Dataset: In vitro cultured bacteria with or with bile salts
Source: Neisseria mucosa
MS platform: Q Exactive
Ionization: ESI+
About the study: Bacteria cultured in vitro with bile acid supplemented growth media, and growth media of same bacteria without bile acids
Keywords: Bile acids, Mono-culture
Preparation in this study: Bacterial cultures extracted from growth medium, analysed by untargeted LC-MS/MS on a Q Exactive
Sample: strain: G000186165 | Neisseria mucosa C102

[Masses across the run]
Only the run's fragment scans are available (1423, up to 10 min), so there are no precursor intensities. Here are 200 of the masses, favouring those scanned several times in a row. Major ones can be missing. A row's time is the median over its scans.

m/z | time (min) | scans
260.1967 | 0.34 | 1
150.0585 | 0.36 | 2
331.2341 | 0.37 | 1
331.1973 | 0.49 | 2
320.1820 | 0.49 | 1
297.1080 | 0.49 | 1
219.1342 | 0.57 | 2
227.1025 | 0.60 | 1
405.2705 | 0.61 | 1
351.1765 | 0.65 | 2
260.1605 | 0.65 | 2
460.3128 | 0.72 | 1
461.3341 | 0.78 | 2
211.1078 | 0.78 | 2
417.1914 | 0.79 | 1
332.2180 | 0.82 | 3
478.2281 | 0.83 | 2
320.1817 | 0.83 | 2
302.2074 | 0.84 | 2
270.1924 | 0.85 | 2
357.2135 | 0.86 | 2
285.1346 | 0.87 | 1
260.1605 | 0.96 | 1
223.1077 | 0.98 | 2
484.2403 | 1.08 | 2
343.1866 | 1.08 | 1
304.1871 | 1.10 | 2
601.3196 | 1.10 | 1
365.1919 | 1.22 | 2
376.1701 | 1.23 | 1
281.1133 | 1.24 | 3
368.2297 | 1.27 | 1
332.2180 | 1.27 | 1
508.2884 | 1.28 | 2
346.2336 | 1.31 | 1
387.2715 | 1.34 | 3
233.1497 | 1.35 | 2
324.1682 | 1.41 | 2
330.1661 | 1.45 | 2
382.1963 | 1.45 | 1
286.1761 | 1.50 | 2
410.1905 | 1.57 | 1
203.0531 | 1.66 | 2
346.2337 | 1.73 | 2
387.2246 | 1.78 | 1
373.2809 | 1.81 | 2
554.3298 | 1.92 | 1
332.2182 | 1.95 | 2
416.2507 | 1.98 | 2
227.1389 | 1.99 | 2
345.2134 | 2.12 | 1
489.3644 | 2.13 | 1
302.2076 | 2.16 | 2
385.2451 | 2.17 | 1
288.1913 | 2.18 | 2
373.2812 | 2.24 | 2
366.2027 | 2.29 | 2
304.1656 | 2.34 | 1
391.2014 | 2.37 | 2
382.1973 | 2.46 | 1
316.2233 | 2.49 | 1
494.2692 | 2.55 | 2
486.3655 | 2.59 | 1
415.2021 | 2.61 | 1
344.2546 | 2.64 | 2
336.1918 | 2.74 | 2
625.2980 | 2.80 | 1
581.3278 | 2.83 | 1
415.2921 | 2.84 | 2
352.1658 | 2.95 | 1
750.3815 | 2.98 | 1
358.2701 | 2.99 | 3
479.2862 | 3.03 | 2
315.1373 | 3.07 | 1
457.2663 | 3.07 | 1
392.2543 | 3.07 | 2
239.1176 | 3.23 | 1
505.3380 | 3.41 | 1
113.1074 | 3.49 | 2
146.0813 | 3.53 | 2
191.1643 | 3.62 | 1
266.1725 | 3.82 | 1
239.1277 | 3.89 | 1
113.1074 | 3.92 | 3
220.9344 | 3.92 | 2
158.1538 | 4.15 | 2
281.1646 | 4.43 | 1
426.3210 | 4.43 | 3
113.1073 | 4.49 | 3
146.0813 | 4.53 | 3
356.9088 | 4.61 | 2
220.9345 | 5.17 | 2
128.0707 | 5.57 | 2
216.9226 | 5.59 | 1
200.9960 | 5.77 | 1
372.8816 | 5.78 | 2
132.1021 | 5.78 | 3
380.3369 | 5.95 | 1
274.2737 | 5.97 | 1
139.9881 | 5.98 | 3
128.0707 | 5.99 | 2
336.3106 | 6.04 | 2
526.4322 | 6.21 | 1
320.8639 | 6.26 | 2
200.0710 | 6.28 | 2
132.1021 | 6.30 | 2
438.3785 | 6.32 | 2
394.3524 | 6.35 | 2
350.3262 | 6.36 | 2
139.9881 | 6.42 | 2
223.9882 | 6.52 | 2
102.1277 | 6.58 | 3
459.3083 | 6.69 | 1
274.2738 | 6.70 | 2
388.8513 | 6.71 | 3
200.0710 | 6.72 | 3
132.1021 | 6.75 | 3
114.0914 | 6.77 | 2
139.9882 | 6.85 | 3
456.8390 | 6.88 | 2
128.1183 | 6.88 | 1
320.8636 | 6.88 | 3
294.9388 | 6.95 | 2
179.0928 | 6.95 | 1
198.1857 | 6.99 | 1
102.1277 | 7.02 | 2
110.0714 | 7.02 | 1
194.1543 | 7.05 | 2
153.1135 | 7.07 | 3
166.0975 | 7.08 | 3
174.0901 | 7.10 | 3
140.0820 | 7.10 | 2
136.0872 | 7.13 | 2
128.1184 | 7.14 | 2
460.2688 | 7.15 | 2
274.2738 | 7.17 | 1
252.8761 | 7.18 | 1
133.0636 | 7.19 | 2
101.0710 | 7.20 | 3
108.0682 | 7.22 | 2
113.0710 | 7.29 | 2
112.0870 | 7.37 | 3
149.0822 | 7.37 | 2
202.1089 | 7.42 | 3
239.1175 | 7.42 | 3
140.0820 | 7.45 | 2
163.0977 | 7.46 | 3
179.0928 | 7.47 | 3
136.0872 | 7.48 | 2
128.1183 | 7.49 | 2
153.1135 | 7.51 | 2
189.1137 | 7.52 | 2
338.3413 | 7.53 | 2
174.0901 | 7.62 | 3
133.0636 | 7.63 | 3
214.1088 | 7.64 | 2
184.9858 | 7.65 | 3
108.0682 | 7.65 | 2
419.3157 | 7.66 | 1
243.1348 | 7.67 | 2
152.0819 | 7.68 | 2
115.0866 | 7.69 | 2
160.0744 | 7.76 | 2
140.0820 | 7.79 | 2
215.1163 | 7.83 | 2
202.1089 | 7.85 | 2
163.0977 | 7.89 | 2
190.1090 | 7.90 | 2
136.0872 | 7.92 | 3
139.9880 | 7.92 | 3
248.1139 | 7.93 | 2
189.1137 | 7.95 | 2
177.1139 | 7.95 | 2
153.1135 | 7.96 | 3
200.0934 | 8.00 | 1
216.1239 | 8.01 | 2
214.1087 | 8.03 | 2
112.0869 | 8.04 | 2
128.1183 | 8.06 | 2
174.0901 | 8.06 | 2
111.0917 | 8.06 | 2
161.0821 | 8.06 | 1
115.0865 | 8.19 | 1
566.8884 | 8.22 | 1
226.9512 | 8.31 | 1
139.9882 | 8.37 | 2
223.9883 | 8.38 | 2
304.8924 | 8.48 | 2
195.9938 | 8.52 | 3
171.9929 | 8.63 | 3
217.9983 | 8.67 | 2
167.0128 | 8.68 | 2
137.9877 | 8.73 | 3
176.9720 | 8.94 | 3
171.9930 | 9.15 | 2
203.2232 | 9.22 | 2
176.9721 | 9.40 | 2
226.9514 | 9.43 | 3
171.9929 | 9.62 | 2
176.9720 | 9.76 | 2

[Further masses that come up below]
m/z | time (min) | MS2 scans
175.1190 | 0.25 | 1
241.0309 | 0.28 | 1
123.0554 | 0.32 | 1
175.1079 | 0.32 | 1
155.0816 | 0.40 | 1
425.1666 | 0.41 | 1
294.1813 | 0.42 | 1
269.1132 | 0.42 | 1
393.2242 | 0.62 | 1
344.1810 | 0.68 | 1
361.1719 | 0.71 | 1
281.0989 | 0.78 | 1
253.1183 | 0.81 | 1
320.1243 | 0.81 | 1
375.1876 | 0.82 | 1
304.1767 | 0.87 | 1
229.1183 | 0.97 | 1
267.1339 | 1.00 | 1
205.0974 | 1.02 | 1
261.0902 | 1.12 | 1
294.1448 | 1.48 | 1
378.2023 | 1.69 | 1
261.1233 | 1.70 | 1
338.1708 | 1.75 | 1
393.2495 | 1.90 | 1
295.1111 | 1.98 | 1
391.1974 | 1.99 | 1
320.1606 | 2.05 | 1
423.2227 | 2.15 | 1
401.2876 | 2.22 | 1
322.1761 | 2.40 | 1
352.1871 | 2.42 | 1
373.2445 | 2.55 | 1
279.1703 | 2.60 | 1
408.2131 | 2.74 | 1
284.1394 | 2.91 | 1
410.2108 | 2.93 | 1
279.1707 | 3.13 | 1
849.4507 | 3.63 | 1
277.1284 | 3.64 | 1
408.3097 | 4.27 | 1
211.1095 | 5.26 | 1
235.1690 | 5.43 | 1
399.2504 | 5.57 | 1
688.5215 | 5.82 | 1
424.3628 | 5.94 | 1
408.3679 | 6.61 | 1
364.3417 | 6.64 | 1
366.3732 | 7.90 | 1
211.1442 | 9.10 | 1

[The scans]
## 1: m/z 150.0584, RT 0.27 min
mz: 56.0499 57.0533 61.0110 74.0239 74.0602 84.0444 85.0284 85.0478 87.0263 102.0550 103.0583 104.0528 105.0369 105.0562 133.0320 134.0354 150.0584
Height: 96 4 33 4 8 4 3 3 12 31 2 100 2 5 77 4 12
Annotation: Neutral formula C5H11NO2S ([M+H]+); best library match Methionine, SMILES CSCCC(N)C(=O)O.
Assigned peaks:
150.0584 C5H12NO2S+ precursor
133.0320 C5H9O2S+ loss of NH3
105.0369 C4H9OS+ loss of CH3NO
104.0528 C4H10NS+ loss of CH2O2
102.0550 C4H8NO2+ loss of CH4S
87.0263 C4H7S+ loss of CH5NO2
85.0284 C4H5O2+
84.0444 C4H6NO+
74.0602 C3H8NO+ loss of C2H4OS
74.0239 C2H4NO2+ loss of C3H8S
61.0110 C2H5S+ loss of C3H7NO2
56.0499 C3H6N+ loss of C2H6O2S

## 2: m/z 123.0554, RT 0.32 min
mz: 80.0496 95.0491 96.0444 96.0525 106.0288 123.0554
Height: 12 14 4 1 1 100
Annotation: Nicotinamide, NC(=O)c1cccnc1; C6H6N2O, [M+H]+. No standard was run. Class: Pyridines and derivatives.
Possible structures for C6H6N2O [M+H]+ (probability):
Nicotinamide, NC(=O)c1cccnc1: 0.93
not listed: 0.07
Assigned peaks:
123.0554 C6H7N2O+ precursor
106.0288 C6H4NO+ loss of NH3
96.0444 C5H6NO+ loss of HCN
80.0496 C5H6N+ loss of HNCO

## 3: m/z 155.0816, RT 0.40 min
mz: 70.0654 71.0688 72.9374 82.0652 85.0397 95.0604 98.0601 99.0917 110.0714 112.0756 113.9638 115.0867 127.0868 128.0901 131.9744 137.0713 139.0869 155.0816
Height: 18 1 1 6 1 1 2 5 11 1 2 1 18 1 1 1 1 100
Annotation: [M+H]+ of C7H10N2O2; probably Cyclo-prolylglycine, O=C1NCC(=O)N2CCCC12 or a near isomer.
Assigned peaks:
155.0816 C7H11N2O2+ precursor
137.0713 C7H9N2O+ loss of H2O
127.0868 C6H11N2O+ loss of CO
99.0917 C5H11N2+ loss of C2O2
98.0601 C5H8NO+ loss of C2H3NO
95.0604 C5H7N2+ loss of C2H4O2
82.0652 C5H8N+ loss of C2H3NO2
70.0654 C4H8N+ loss of C3H3NO2

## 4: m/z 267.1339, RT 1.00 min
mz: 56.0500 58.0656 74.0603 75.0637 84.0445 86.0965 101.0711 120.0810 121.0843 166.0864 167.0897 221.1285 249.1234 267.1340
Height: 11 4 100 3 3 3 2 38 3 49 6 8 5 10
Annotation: Putatively H-Thr-Phe-OH (C13H18N2O4, [M+H]+): CC(O)C(N)C(=O)NC(Cc1ccccc1)C(=O)O.
Assigned peaks:
267.1340 C13H19N2O4+ precursor
249.1234 C13H17N2O3+ loss of H2O
221.1285 C12H17N2O2+ loss of CH2O2
166.0864 C9H12NO2+ from *NC(Cc1ccccc1)C(=O)O
120.0810 C8H10N+ phenylalanine immonium
101.0711 C4H9N2O+ loss of C9H10O3
86.0965 C5H12N+ loss of C8H7NO4
84.0445 C4H6NO+ loss of C9H13NO3
74.0603 C3H8NO+ loss of C10H11NO3
58.0656 C3H8N+
56.0500 C3H6N+

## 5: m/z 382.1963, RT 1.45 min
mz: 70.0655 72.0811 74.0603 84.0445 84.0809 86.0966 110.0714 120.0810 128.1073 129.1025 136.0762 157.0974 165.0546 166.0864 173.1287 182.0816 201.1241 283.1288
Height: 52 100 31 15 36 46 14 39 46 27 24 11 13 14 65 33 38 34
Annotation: Tentatively Val-Thr-Tyr, CC(C)C(N)C(=O)NC(C(=O)NC(Cc1ccc(O)cc1)C(=O)O)C(C)O or a related isomer (C18H27N3O6, [M+H]+).
Assigned peaks:
283.1288 C13H19N2O5+ loss of C5H9NO
201.1241 C9H17N2O3+ loss of C9H11NO3
182.0816 C9H12NO3+
173.1287 C8H17N2O2+
166.0864 C9H12NO2+
165.0546 C9H9O3+
157.0974 C7H13N2O2+
136.0762 C8H10NO+
129.1025 C6H13N2O+
128.1073 C7H14NO+
120.0810 C8H10N+
110.0714 C5H8N3+
86.0966 C5H12N+
84.0809 C5H10N+
84.0445 C4H6NO+
74.0603 C3H8NO+
72.0811 C4H10N+
70.0655 C4H8N+

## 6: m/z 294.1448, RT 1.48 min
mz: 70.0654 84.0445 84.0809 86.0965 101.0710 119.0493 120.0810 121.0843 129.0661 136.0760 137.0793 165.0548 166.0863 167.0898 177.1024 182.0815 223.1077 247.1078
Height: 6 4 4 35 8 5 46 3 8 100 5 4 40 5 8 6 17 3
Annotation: Tentatively Ala-Gly-Phe, CC(N)C(=O)NCC(=O)NC(Cc1ccccc1)C(=O)O or a related isomer (C14H19N3O4, [M+H]+).
Possible structures for C14H19N3O4 [M+H]+ (probability):
Ala-Gly-Phe, CC(N)C(=O)NCC(=O)NC(Cc1ccccc1)C(=O)O: 0.36
not listed: 0.64
Assigned peaks:
223.1077 C11H15N2O3+ loss of C3H5NO
182.0815 C9H12NO3+ loss of C5H8N2O
177.1024 C10H13N2O+ loss of C4H7NO3
166.0863 C9H12NO2+ loss of C5H8N2O2
136.0760 C8H10NO+ loss of C6H10N2O3
129.0661 C5H9N2O2+ loss of C9H11NO2
120.0810 C8H10N+ loss of C6H10N2O4
119.0493 C8H7O+ loss of C6H13N3O3
101.0710 C4H9N2O+ loss of C10H11NO3
86.0965 C5H12N+
84.0809 C5H10N+
70.0654 C4H8N+

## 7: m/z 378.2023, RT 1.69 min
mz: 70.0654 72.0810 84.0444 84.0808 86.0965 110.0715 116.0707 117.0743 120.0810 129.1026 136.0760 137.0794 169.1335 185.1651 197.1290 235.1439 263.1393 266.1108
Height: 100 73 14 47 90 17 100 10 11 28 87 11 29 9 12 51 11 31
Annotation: Tentatively Val-Tyr-Pro, CC(C)C(N)C(=O)NC(Cc1ccc(O)cc1)C(=O)N1CCCC1C(=O)O or a related isomer (C19H27N3O5, [M+H]+).
Possible structures for C19H27N3O5 [M+H]+ (probability):
Val-Tyr-Pro, CC(C)C(N)C(=O)NC(Cc1ccc(O)cc1)C(=O)N1CCCC1C(=O)O: 0.25
Tyr-Val-Pro, CC(C)C(NC(=O)C(N)Cc1ccc(O)cc1)C(=O)N1CCCC1C(=O)O: 0.21
not listed: 0.54
Assigned peaks:
263.1393 C14H19N2O3+ loss of C5H9NO2
235.1439 C13H19N2O2+ loss of C6H9NO3
197.1290 C10H17N2O2+ loss of C9H11NO3
185.1651 C10H21N2O+ loss of C9H7NO4
169.1335 C9H17N2O+
136.0760 C8H10NO+
129.1026 C6H13N2O+
120.0810 C8H10N+
116.0707 C5H10NO2+
110.0715 C5H8N3+
86.0965 C5H12N+
84.0808 C5H10N+
84.0444 C4H6NO+
72.0810 C4H10N+
70.0654 C4H8N+

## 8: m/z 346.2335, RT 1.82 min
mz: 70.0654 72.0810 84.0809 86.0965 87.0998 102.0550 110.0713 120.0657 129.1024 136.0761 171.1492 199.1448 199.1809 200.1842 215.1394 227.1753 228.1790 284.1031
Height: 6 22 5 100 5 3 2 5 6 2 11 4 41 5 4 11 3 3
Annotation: Tentatively Leu-Leu-Thr, CC(C)CC(N)C(=O)NC(CC(C)C)C(=O)NC(C(=O)O)C(C)O or a related isomer (C16H31N3O5, [M+H]+).
Assigned peaks:
227.1753 C12H23N2O2+ loss of C4H9NO3
199.1809 C11H23N2O+ loss of C5H9NO4
171.1492 C9H19N2O+ loss of C7H13NO4
129.1024 C6H13N2O+
120.0657 C4H10NO3+
86.0965 C5H12N+
84.0809 C5H10N+
72.0810 C4H10N+
70.0654 C4H8N+

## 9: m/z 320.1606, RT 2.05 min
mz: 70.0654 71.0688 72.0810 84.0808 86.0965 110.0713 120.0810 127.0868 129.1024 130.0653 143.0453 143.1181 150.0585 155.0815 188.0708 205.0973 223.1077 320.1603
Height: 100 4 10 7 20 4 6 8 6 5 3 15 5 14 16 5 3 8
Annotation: Tentatively Pro-Gly-Phe, O=C(CNC(=O)C1CCCN1)NC(Cc1ccccc1)C(=O)O or a related isomer (C16H21N3O4, [M+H]+).
Assigned peaks:
320.1603 C16H22N3O4+ precursor
205.0973 C11H13N2O2+ loss of C5H9NO2
188.0708 C11H10NO2+ loss of C5H12N2O2
155.0815 C7H11N2O2+ loss of C9H11NO2
143.1181 C7H15N2O+ loss of C9H7NO3
130.0653 C9H8N+ loss of C7H14N2O4
129.1024 C6H13N2O+ loss of C10H9NO3
127.0868 C6H11N2O+ loss of C10H11NO3
120.0810 C8H10N+
86.0965 C5H12N+
84.0808 C5H10N+
72.0810 C4H10N+
70.0654 C4H8N+

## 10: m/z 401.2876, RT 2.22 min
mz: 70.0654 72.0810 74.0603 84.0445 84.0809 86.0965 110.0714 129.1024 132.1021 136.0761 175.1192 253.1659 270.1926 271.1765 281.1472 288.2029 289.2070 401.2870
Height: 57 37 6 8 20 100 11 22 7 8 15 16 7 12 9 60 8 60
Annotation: [M+H]+ of C18H36N6O4; probably isoleucylleucylarginine, CCC(C)C(N)C(=O)NC(CC(C)C)C(=O)NC(CCCN=C(N)N)C(=O)O or a near isomer. Class: Polypeptides.
Assigned peaks:
401.2870 C18H37N6O4+ precursor
288.2029 C12H26N5O3+ loss of C6H11NO
271.1765 C12H23N4O3+ loss of C6H14N2O
270.1926 C12H24N5O2+ loss of C6H13NO2
253.1659 C12H21N4O2+ loss of C6H16N2O2
175.1192 C6H15N4O2+
136.0761 C8H10NO+
132.1021 C6H14NO2+
129.1024 C6H13N2O+
110.0714 C5H8N3+
86.0965 C5H12N+
84.0809 C5H10N+
84.0445 C4H6NO+
74.0603 C3H8NO+
72.0810 C4H10N+
70.0654 C4H8N+

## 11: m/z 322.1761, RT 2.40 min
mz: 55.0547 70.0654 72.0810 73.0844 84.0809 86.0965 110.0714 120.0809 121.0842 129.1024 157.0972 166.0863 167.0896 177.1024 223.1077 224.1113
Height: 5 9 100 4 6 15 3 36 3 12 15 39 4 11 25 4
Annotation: Tentatively Val-Gly-Phe, CC(C)C(N)C(=O)NCC(=O)NC(Cc1ccccc1)C(=O)O or a related isomer (C16H23N3O4, [M+H]+). Class: Polypeptides.
Assigned peaks:
223.1077 C11H15N2O3+ loss of C5H9NO
177.1024 C10H13N2O+ loss of C6H11NO3
166.0863 C9H12NO2+ loss of C7H12N2O2
157.0972 C7H13N2O2+ loss of C9H11NO2
129.1024 C6H13N2O+ loss of C10H11NO3
120.0809 C8H10N+
86.0965 C5H12N+
84.0809 C5H10N+
72.0810 C4H10N+
70.0654 C4H8N+
55.0547 C4H7+

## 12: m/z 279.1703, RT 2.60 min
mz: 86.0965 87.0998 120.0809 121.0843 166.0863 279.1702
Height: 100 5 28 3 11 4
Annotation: Tentatively H-Leu-Phe-OH, CC(C)CC(N)C(=O)NC(Cc1ccccc1)C(=O)O or a related isomer (C15H22N2O3, [M+H]+). Class: Carboxylic acids and derivatives.
Assigned peaks:
279.1702 C15H23N2O3+ precursor
166.0863 C9H12NO2+ loss of C6H11NO
120.0809 C8H10N+ loss of C7H13NO3
86.0965 C5H12N+ loss of C10H11NO3

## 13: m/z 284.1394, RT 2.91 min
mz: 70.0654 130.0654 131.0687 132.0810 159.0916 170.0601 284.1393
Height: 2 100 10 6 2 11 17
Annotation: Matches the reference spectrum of cyclo(L-Trp-L-Pro). Formula C16H17N3O2, ion [M+H]+, structure O=C1NC(Cc2c[nH]c3ccccc23)C(=O)N2CCCC12.
Assigned peaks:
284.1393 C16H18N3O2+ precursor
170.0601 C11H8NO+ loss of C5H10N2O
159.0916 C10H11N2+ tryptophan immonium
132.0810 C9H10N+ from *Cc1c[nH]c2ccccc12
130.0654 C9H8N+ indolylmethyl (quinolinium)

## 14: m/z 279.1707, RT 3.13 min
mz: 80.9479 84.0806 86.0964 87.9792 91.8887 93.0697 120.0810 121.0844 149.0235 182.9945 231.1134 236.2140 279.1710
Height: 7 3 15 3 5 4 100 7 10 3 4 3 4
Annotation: Tentatively H-Phe-Leu-OH, CC(C)CC(NC(=O)C(N)Cc1ccccc1)C(=O)O or a related isomer (C15H22N2O3, [M+H]+). Class: Carboxylic acids and derivatives.
Assigned peaks:
279.1710 C15H23N2O3+ precursor
231.1134 C13H15N2O2+
149.0235 C8H5O3+ loss of C7H18N2
120.0810 C8H10N+ loss of C7H13NO3
86.0964 C5H12N+ loss of C10H11NO3

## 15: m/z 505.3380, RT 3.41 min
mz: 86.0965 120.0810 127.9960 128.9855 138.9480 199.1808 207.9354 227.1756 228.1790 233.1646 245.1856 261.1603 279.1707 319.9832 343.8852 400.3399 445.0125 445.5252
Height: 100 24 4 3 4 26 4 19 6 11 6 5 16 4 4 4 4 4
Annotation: Tentatively CC(C)CC(N)C(=O)NC(CC(C)C)C(=O)NC(CC(C)C)C(=O)NC(Cc1ccccc1)C(=O)O or a related isomer (C27H44N4O5, [M+H]+).
Possible structures for C27H44N4O5 [M+H]+ (probability):
CC(C)CC(N)C(=O)NC(CC(C)C)C(=O)NC(CC(C)C)C(=O)NC(Cc1ccccc1)C(=O)O: 0.15
CCC(C)C(N)C(=O)NC(C(=O)NC(C(=O)NC(Cc1ccccc1)C(=O)O)C(C)CC)C(C)CC: 0.06
not listed: 0.79
Assigned peaks:
279.1707 C15H23N2O3+
261.1603 C15H21N2O2+
245.1856 C12H25N2O3+
233.1646 C14H21N2O+
227.1756 C12H23N2O2+
199.1808 C11H23N2O+
120.0810 C8H10N+
86.0965 C5H12N+

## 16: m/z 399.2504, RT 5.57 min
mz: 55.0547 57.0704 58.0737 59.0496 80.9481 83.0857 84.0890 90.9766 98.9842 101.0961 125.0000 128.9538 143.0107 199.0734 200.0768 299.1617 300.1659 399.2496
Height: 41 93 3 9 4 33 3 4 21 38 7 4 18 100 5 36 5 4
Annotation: Tri(butoxyethyl)phosphate, CCCCOCCOP(=O)(OCCOCCCC)OCCOCCCC; C18H39O7P, [M+H]+. No standard was run. Class: Organic phosphoric acids and derivatives.
Possible structures for C18H39O7P [M+H]+ (probability):
Tri(butoxyethyl)phosphate, CCCCOCCOP(=O)(OCCOCCCC)OCCOCCCC: 0.96
not listed: 0.04
Assigned peaks:
399.2496 C18H40O7P+ precursor
299.1617 C12H28O6P+ from *OP(=O)(OCCOCCCC)OCCOCCCC
199.0734 C6H16O5P+
143.0107 C2H8O5P+
125.0000 C2H6O4P+
101.0961 C6H13O+ from *CCOCCCC
98.9842 H4O4P+
83.0857 C6H11+
59.0496 C3H7O+
57.0704 C4H9+ from *CCCC
55.0547 C4H7+

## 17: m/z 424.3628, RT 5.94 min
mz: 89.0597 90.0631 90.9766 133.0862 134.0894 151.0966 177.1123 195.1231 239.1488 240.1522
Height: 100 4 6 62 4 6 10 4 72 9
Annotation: [M+NH4]+ of C22H46O6; probably Laureth-5, CCCCCCCCCCCCOCCOCCOCCOCCOCCO or a near isomer.
Possible structures for C22H46O6 [M+NH4]+ (probability):
Laureth-5, CCCCCCCCCCCCOCCOCCOCCOCCOCCO: 0.49
CCCCCCCCCCC(C)OCCOCCOCCOCCOCCO: 0.17
CCCCCCCCCC(CC)OCCOCCOCCOCCOCCO: 0.09
CCCCCCCC(CCCC)OCCOCCOCCOCCOCCO: 0.04
not listed: 0.21
Assigned peaks:
239.1488 C10H23O6+ loss of C12H27N
195.1231 C8H19O5+
151.0966 C6H15O4+

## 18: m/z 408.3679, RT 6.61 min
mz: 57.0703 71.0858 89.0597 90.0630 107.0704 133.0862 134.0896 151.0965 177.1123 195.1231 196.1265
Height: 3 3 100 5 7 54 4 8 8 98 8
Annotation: Tentatively 2-[2-[2-(2-tetradecoxyethoxy)ethoxy]ethoxy]ethanol, CCCCCCCCCCCCCCOCCOCCOCCOCCO or a related isomer (C22H46O5, [M+NH4]+).
Assigned peaks:
195.1231 C8H19O5+
151.0965 C6H15O4+
107.0704 C4H11O3+

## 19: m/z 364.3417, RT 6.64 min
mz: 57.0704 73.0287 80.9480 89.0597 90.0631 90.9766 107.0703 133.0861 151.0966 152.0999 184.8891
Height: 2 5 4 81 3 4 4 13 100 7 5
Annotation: Tentatively 2-[2-(2-tetradecoxyethoxy)ethoxy]ethanol, CCCCCCCCCCCCCCOCCOCCOCCO or a related isomer (C20H42O4, [M+NH4]+). Class: Organooxygen compounds.
Assigned peaks:
151.0966 C6H15O4+
107.0703 C4H11O3+
73.0287 C3H5O2+

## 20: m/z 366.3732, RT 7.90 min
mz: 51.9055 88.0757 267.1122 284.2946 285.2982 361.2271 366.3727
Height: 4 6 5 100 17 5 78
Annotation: [M+H]+ of C24H47NO; probably N-cyclohexyloctadecanamide, CCCCCCCCCCCCCCCCCC(=O)NC1CCCCC1 or a near isomer. Class: Fatty Acyls.
Assigned peaks:
366.3727 C24H48NO+ precursor
284.2946 C18H38NO+ loss of C6H10
88.0757 C4H10NO+

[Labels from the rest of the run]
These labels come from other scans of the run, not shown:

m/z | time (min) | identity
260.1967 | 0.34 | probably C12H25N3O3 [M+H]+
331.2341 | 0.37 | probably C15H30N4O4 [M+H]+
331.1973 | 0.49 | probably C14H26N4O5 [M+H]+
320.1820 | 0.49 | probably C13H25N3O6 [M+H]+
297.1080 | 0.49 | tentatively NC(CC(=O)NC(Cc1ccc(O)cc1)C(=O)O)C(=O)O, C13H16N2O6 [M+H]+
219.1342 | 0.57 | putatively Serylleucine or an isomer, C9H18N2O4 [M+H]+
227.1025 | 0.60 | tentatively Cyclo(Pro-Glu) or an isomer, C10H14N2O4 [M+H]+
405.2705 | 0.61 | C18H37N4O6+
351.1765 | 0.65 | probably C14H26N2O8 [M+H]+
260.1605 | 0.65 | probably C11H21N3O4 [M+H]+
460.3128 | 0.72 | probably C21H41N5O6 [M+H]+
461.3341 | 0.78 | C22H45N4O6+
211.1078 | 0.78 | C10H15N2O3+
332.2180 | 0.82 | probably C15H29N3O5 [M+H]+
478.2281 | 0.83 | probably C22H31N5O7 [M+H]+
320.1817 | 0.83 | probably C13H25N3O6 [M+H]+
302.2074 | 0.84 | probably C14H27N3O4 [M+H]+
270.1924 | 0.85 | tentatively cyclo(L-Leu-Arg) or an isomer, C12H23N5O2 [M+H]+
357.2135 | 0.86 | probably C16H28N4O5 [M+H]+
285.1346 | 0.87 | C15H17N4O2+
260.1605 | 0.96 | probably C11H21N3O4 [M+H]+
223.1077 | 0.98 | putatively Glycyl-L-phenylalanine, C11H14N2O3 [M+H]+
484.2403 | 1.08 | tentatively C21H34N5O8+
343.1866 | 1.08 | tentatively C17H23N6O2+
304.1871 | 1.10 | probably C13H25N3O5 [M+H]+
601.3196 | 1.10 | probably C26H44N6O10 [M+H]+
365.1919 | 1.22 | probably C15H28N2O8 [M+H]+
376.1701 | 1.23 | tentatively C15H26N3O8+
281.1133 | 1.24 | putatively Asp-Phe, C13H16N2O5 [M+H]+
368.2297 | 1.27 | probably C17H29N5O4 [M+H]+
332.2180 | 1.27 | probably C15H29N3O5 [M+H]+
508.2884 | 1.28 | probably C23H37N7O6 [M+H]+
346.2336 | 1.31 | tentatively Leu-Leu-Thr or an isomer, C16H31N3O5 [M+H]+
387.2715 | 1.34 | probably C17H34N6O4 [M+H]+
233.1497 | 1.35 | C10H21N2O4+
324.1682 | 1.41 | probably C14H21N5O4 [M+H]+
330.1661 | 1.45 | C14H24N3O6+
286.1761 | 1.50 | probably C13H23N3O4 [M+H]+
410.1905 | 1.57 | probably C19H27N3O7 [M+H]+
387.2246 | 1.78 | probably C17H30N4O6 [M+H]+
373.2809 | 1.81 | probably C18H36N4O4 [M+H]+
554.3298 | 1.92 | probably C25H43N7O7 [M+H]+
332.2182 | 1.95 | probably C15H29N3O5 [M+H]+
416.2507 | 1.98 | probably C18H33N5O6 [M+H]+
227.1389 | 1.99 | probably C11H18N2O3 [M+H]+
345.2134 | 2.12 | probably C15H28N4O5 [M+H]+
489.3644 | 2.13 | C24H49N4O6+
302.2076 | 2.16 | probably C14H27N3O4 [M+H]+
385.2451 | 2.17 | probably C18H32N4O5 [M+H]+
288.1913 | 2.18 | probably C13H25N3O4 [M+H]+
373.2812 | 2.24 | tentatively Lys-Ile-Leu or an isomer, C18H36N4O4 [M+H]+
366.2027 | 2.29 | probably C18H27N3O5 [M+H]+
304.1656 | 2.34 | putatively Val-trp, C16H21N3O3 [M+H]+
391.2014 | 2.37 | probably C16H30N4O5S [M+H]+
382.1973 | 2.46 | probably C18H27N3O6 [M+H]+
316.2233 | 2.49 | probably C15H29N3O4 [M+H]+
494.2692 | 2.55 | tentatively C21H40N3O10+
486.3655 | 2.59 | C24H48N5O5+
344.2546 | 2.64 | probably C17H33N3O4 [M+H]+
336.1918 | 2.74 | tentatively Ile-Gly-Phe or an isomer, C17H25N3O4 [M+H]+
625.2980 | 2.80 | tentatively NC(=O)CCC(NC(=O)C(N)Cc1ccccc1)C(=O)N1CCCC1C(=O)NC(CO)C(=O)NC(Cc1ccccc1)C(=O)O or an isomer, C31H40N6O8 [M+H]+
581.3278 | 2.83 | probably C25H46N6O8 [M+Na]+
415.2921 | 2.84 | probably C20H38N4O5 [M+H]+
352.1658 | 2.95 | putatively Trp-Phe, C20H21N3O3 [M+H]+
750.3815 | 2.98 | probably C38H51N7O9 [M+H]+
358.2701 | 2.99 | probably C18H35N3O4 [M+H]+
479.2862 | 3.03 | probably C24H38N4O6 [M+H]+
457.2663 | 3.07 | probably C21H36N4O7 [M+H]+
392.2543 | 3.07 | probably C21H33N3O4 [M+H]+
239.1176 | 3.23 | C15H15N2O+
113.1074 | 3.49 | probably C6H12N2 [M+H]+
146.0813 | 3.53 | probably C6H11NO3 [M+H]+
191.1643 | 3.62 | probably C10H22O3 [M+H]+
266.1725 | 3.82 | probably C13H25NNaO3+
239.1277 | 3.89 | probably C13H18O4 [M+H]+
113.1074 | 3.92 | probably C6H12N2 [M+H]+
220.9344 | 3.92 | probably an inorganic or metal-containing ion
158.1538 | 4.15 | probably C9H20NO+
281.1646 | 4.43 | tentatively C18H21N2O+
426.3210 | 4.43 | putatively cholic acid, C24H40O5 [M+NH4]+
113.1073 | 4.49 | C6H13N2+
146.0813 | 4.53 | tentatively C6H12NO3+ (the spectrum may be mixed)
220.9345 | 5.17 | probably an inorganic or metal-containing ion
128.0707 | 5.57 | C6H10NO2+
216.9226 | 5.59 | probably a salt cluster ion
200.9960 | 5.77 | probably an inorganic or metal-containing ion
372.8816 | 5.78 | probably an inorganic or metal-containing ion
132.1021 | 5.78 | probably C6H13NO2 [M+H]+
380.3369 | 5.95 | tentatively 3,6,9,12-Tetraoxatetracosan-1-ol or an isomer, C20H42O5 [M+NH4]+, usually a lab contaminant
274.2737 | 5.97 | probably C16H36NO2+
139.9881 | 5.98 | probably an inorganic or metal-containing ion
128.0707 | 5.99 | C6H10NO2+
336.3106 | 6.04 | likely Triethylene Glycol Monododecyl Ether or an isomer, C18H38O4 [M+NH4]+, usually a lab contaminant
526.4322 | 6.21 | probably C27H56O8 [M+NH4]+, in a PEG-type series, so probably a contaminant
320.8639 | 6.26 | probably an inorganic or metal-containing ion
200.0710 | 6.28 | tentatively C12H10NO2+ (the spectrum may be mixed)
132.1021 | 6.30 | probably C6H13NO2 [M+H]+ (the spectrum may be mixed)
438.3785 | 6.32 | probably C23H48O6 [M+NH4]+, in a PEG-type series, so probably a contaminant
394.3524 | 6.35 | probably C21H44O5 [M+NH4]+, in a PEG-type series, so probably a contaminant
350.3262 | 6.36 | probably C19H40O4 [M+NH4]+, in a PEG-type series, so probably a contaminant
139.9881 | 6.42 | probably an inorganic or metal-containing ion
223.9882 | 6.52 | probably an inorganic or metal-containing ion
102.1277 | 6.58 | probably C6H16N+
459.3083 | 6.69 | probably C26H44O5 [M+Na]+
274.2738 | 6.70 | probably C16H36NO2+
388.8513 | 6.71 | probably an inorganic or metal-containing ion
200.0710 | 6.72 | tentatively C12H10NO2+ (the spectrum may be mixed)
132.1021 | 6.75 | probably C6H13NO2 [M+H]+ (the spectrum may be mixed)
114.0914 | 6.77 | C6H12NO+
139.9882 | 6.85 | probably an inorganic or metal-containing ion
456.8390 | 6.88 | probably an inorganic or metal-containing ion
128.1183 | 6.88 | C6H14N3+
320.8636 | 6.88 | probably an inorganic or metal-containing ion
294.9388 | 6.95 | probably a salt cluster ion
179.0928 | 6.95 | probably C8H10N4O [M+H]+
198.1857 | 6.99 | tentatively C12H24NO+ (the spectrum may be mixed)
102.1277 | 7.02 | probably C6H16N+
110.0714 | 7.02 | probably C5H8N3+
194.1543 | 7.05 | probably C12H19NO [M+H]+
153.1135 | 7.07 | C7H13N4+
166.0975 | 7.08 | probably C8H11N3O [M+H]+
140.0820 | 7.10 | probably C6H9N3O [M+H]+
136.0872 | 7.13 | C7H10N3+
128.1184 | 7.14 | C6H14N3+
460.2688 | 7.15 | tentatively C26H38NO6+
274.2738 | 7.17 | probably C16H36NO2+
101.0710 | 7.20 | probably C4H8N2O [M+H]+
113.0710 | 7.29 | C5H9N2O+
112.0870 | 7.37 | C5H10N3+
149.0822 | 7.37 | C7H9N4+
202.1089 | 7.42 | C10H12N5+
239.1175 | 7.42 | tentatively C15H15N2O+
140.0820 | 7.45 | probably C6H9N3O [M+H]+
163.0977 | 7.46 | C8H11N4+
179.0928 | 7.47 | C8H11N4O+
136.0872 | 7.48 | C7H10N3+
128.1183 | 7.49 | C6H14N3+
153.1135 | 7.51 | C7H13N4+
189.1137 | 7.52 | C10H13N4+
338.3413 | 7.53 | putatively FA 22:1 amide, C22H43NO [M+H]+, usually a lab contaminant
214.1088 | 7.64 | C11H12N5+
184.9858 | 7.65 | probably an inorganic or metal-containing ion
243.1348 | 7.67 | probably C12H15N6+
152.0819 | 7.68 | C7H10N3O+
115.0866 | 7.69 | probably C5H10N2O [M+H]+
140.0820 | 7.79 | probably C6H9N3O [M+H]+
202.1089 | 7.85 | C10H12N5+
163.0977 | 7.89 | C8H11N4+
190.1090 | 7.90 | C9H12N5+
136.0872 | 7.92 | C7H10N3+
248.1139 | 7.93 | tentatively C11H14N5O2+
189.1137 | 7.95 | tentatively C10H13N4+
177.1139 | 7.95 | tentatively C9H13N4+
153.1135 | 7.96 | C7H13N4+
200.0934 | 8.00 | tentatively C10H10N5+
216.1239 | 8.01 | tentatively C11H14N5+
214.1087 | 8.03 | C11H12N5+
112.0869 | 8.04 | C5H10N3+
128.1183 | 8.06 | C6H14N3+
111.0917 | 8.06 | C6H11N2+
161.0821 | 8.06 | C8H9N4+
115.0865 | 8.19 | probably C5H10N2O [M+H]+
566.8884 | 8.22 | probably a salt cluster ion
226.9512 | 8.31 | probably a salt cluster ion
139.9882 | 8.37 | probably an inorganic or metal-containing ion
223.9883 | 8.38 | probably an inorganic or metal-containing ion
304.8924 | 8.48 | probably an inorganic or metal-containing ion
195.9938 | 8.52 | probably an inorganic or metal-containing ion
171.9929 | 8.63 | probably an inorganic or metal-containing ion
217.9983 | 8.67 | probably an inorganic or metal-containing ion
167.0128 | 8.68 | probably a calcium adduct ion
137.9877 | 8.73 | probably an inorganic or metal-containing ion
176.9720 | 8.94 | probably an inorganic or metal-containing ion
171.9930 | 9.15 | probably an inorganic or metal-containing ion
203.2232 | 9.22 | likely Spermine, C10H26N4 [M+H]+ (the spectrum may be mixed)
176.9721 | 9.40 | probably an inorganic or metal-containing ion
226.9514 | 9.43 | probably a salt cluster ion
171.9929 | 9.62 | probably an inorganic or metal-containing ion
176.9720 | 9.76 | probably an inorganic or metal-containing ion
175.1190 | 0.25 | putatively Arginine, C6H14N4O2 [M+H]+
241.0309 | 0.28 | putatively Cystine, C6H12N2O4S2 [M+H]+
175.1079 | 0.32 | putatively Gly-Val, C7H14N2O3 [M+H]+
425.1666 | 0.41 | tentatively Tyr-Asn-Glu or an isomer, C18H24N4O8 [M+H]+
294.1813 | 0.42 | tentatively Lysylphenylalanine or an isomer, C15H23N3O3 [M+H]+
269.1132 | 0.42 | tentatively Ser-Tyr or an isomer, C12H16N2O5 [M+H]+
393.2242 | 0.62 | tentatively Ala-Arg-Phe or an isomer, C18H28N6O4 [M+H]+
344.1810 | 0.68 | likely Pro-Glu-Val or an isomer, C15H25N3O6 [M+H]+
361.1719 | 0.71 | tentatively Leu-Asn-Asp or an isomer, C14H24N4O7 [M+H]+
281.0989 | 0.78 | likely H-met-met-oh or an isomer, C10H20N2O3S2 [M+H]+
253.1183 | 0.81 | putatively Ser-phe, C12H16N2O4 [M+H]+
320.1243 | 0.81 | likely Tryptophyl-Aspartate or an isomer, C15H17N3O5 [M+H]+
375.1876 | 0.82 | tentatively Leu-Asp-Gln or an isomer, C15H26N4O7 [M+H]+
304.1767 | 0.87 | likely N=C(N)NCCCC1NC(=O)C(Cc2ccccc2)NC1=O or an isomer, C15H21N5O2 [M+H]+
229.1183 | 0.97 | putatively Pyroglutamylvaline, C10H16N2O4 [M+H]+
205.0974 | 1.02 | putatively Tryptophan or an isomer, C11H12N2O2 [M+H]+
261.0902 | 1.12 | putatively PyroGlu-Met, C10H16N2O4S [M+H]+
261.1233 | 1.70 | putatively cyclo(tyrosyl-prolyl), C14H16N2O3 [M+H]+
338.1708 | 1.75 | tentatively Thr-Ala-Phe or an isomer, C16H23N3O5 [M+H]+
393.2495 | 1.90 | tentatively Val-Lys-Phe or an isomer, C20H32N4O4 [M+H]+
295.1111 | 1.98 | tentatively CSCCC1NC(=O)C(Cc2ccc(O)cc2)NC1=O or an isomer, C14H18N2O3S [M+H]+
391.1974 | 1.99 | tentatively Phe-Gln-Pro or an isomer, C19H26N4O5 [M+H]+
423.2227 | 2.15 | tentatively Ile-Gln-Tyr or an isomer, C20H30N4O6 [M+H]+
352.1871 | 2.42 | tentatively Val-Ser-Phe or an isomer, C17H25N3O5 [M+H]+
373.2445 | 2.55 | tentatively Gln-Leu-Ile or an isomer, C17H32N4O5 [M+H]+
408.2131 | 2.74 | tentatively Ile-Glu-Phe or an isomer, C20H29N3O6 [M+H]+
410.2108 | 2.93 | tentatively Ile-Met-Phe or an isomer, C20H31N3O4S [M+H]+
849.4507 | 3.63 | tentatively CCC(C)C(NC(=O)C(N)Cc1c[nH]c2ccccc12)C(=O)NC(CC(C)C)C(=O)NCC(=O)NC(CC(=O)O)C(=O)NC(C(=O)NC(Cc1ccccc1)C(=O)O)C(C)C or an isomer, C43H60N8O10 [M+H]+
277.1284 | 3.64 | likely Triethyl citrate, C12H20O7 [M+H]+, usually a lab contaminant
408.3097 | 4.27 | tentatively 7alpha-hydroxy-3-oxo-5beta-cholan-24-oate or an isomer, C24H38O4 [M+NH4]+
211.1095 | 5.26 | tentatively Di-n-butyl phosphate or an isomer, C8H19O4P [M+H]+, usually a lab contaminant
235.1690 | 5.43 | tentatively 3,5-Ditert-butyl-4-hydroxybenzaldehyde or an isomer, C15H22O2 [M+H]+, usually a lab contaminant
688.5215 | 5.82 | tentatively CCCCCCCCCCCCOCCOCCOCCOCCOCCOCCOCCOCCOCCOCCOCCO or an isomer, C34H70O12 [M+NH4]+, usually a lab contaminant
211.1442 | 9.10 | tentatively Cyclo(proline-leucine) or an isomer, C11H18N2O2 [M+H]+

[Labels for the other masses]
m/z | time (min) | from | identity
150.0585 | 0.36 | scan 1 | putatively Methionine, C5H11NO2S [M+H]+
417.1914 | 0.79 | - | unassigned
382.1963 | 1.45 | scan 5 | tentatively Val-Thr-Tyr or an isomer, C18H27N3O6 [M+H]+
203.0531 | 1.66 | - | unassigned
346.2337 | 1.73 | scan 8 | tentatively Leu-Leu-Thr or an isomer, C16H31N3O5 [M+H]+
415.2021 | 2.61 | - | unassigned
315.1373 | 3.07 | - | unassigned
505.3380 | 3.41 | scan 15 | tentatively CC(C)CC(N)C(=O)NC(CC(C)C)C(=O)NC(CC(C)C)C(=O)NC(Cc1ccccc1)C(=O)O or an isomer, C27H44N4O5 [M+H]+
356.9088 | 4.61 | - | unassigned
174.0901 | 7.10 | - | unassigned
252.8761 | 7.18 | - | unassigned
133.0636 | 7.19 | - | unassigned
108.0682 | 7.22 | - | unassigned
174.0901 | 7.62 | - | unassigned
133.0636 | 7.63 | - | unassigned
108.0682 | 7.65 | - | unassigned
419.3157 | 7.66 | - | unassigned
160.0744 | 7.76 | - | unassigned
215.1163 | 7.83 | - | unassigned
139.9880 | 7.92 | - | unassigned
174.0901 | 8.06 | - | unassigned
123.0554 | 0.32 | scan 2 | Nicotinamide, C6H6N2O [M+H]+
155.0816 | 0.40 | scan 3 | likely Cyclo-prolylglycine or an isomer, C7H10N2O2 [M+H]+
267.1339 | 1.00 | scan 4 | putatively H-Thr-Phe-OH, C13H18N2O4 [M+H]+
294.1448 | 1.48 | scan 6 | tentatively Ala-Gly-Phe or an isomer, C14H19N3O4 [M+H]+
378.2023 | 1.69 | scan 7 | tentatively Val-Tyr-Pro or an isomer, C19H27N3O5 [M+H]+
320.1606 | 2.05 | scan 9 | tentatively Pro-Gly-Phe or an isomer, C16H21N3O4 [M+H]+
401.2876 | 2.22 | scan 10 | likely isoleucylleucylarginine or an isomer, C18H36N6O4 [M+H]+
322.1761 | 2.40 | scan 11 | tentatively Val-Gly-Phe or an isomer, C16H23N3O4 [M+H]+
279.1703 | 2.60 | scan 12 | tentatively H-Leu-Phe-OH or an isomer, C15H22N2O3 [M+H]+
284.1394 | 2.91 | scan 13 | putatively cyclo(L-Trp-L-Pro), C16H17N3O2 [M+H]+
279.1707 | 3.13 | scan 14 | tentatively H-Phe-Leu-OH or an isomer, C15H22N2O3 [M+H]+
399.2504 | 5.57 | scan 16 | Tri(butoxyethyl)phosphate, C18H39O7P [M+H]+, usually a lab contaminant
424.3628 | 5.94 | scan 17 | likely Laureth-5 or an isomer, C22H46O6 [M+NH4]+, usually a lab contaminant
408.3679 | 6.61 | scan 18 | tentatively 2-[2-[2-(2-tetradecoxyethoxy)ethoxy]ethoxy]ethanol or an isomer, C22H46O5 [M+NH4]+, usually a lab contaminant
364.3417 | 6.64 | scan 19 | tentatively 2-[2-(2-tetradecoxyethoxy)ethoxy]ethanol or an isomer, C20H42O4 [M+NH4]+, usually a lab contaminant
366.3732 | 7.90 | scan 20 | likely N-cyclohexyloctadecanamide or an isomer, C24H47NO [M+H]+, usually a lab contaminant

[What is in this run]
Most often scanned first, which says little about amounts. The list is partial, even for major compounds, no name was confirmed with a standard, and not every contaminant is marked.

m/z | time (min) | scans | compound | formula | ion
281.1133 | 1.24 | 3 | putatively Asp-Phe | C13H16N2O5 | [M+H]+
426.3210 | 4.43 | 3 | putatively cholic acid | C24H40O5 | [M+NH4]+
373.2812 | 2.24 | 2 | tentatively Lys-Ile-Leu or an isomer | C18H36N4O4 | [M+H]+
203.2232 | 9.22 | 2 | likely Spermine (the spectrum may be mixed) | C10H26N4 | [M+H]+
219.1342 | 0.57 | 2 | putatively Serylleucine or an isomer | C9H18N2O4 | [M+H]+
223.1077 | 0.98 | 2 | putatively Glycyl-L-phenylalanine | C11H14N2O3 | [M+H]+
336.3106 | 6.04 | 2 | likely Triethylene Glycol Monododecyl Ether or an isomer, usually a lab contaminant | C18H38O4 | [M+NH4]+
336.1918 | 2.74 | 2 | tentatively Ile-Gly-Phe or an isomer | C17H25N3O4 | [M+H]+
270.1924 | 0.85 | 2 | tentatively cyclo(L-Leu-Arg) or an isomer | C12H23N5O2 | [M+H]+
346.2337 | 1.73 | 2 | tentatively Leu-Leu-Thr or an isomer | C16H31N3O5 | [M+H]+
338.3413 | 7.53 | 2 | putatively FA 22:1 amide, usually a lab contaminant | C22H43NO | [M+H]+
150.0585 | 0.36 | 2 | putatively Methionine | C5H11NO2S | [M+H]+
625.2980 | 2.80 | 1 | tentatively NC(=O)CCC(NC(=O)C(N)Cc1ccccc1)C(=O)N1CCCC1C(=O)NC(CO)C(=O)NC(Cc1ccccc1)C(=O)O or an isomer | C31H40N6O8 | [M+H]+
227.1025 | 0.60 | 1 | tentatively Cyclo(Pro-Glu) or an isomer | C10H14N2O4 | [M+H]+
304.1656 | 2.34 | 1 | putatively Val-trp | C16H21N3O3 | [M+H]+
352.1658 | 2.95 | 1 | putatively Trp-Phe | C20H21N3O3 | [M+H]+
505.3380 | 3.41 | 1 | tentatively CC(C)CC(N)C(=O)NC(CC(C)C)C(=O)NC(CC(C)C)C(=O)NC(Cc1ccccc1)C(=O)O or an isomer | C27H44N4O5 | [M+H]+
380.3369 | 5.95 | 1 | tentatively 3,6,9,12-Tetraoxatetracosan-1-ol or an isomer, usually a lab contaminant | C20H42O5 | [M+NH4]+
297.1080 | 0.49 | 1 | tentatively NC(CC(=O)NC(Cc1ccc(O)cc1)C(=O)O)C(=O)O | C13H16N2O6 | [M+H]+
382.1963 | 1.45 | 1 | tentatively Val-Thr-Tyr or an isomer | C18H27N3O6 | [M+H]+
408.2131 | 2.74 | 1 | tentatively Ile-Glu-Phe or an isomer | C20H29N3O6 | [M+H]+
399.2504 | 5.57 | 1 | Tri(butoxyethyl)phosphate, usually a lab contaminant | C18H39O7P | [M+H]+
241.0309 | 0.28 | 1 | putatively Cystine | C6H12N2O4S2 | [M+H]+
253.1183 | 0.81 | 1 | putatively Ser-phe | C12H16N2O4 | [M+H]+
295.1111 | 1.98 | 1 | tentatively CSCCC1NC(=O)C(Cc2ccc(O)cc2)NC1=O or an isomer | C14H18N2O3S | [M+H]+
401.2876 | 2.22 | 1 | likely isoleucylleucylarginine or an isomer | C18H36N6O4 | [M+H]+
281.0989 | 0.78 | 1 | likely H-met-met-oh or an isomer | C10H20N2O3S2 | [M+H]+
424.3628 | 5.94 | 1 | likely Laureth-5 or an isomer, usually a lab contaminant | C22H46O6 | [M+NH4]+
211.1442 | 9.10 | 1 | tentatively Cyclo(proline-leucine) or an isomer | C11H18N2O2 | [M+H]+
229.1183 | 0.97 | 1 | putatively Pyroglutamylvaline | C10H16N2O4 | [M+H]+
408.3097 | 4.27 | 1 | tentatively 7alpha-hydroxy-3-oxo-5beta-cholan-24-oate or an isomer | C24H38O4 | [M+NH4]+
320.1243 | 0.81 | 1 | likely Tryptophyl-Aspartate or an isomer | C15H17N3O5 | [M+H]+
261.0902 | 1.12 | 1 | putatively PyroGlu-Met | C10H16N2O4S | [M+H]+
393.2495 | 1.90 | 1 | tentatively Val-Lys-Phe or an isomer | C20H32N4O4 | [M+H]+
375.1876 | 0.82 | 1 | tentatively Leu-Asp-Gln or an isomer | C15H26N4O7 | [M+H]+
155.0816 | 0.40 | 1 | likely Cyclo-prolylglycine or an isomer | C7H10N2O2 | [M+H]+
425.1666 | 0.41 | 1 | tentatively Tyr-Asn-Glu or an isomer | C18H24N4O8 | [M+H]+
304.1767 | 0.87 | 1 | likely N=C(N)NCCCC1NC(=O)C(Cc2ccccc2)NC1=O or an isomer | C15H21N5O2 | [M+H]+
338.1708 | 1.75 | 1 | tentatively Thr-Ala-Phe or an isomer | C16H23N3O5 | [M+H]+
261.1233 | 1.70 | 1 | putatively cyclo(tyrosyl-prolyl) | C14H16N2O3 | [M+H]+
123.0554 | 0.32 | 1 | Nicotinamide | C6H6N2O | [M+H]+
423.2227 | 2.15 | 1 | tentatively Ile-Gln-Tyr or an isomer | C20H30N4O6 | [M+H]+
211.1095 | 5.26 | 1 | tentatively Di-n-butyl phosphate or an isomer, usually a lab contaminant | C8H19O4P | [M+H]+
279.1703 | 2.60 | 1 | tentatively H-Leu-Phe-OH or an isomer | C15H22N2O3 | [M+H]+
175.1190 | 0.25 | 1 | putatively Arginine | C6H14N4O2 | [M+H]+
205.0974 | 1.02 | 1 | putatively Tryptophan or an isomer | C11H12N2O2 | [M+H]+
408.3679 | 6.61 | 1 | tentatively 2-[2-[2-(2-tetradecoxyethoxy)ethoxy]ethoxy]ethanol or an isomer, usually a lab contaminant | C22H46O5 | [M+NH4]+
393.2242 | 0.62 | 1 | tentatively Ala-Arg-Phe or an isomer | C18H28N6O4 | [M+H]+
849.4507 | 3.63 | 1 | tentatively CCC(C)C(NC(=O)C(N)Cc1c[nH]c2ccccc12)C(=O)NC(CC(C)C)C(=O)NCC(=O)NC(CC(=O)O)C(=O)NC(C(=O)NC(Cc1ccccc1)C(=O)O)C(C)C or an isomer | C43H60N8O10 | [M+H]+
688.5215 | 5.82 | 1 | tentatively CCCCCCCCCCCCOCCOCCOCCOCCOCCOCCOCCOCCOCCOCCOCCO or an isomer, usually a lab contaminant | C34H70O12 | [M+NH4]+
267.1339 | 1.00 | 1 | putatively H-Thr-Phe-OH | C13H18N2O4 | [M+H]+
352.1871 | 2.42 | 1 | tentatively Val-Ser-Phe or an isomer | C17H25N3O5 | [M+H]+
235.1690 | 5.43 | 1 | tentatively 3,5-Ditert-butyl-4-hydroxybenzaldehyde or an isomer, usually a lab contaminant | C15H22O2 | [M+H]+
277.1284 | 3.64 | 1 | likely Triethyl citrate, usually a lab contaminant | C12H20O7 | [M+H]+
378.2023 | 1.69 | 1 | tentatively Val-Tyr-Pro or an isomer | C19H27N3O5 | [M+H]+
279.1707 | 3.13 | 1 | tentatively H-Phe-Leu-OH or an isomer | C15H22N2O3 | [M+H]+
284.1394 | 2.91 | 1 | putatively cyclo(L-Trp-L-Pro) | C16H17N3O2 | [M+H]+
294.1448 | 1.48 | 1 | tentatively Ala-Gly-Phe or an isomer | C14H19N3O4 | [M+H]+
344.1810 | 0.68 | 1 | likely Pro-Glu-Val or an isomer | C15H25N3O6 | [M+H]+
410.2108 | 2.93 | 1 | tentatively Ile-Met-Phe or an isomer | C20H31N3O4S | [M+H]+
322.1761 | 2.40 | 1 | tentatively Val-Gly-Phe or an isomer | C16H23N3O4 | [M+H]+
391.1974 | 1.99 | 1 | tentatively Phe-Gln-Pro or an isomer | C19H26N4O5 | [M+H]+
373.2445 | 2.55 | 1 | tentatively Gln-Leu-Ile or an isomer | C17H32N4O5 | [M+H]+
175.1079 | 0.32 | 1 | putatively Gly-Val | C7H14N2O3 | [M+H]+
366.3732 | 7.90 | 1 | likely N-cyclohexyloctadecanamide or an isomer, usually a lab contaminant | C24H47NO | [M+H]+
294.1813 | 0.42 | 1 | tentatively Lysylphenylalanine or an isomer | C15H23N3O3 | [M+H]+
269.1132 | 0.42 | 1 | tentatively Ser-Tyr or an isomer | C12H16N2O5 | [M+H]+
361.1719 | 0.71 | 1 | tentatively Leu-Asn-Asp or an isomer | C14H24N4O7 | [M+H]+
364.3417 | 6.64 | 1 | tentatively 2-[2-(2-tetradecoxyethoxy)ethoxy]ethanol or an isomer, usually a lab contaminant | C20H42O4 | [M+NH4]+
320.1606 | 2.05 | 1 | tentatively Pro-Gly-Phe or an isomer | C16H21N3O4 | [M+H]+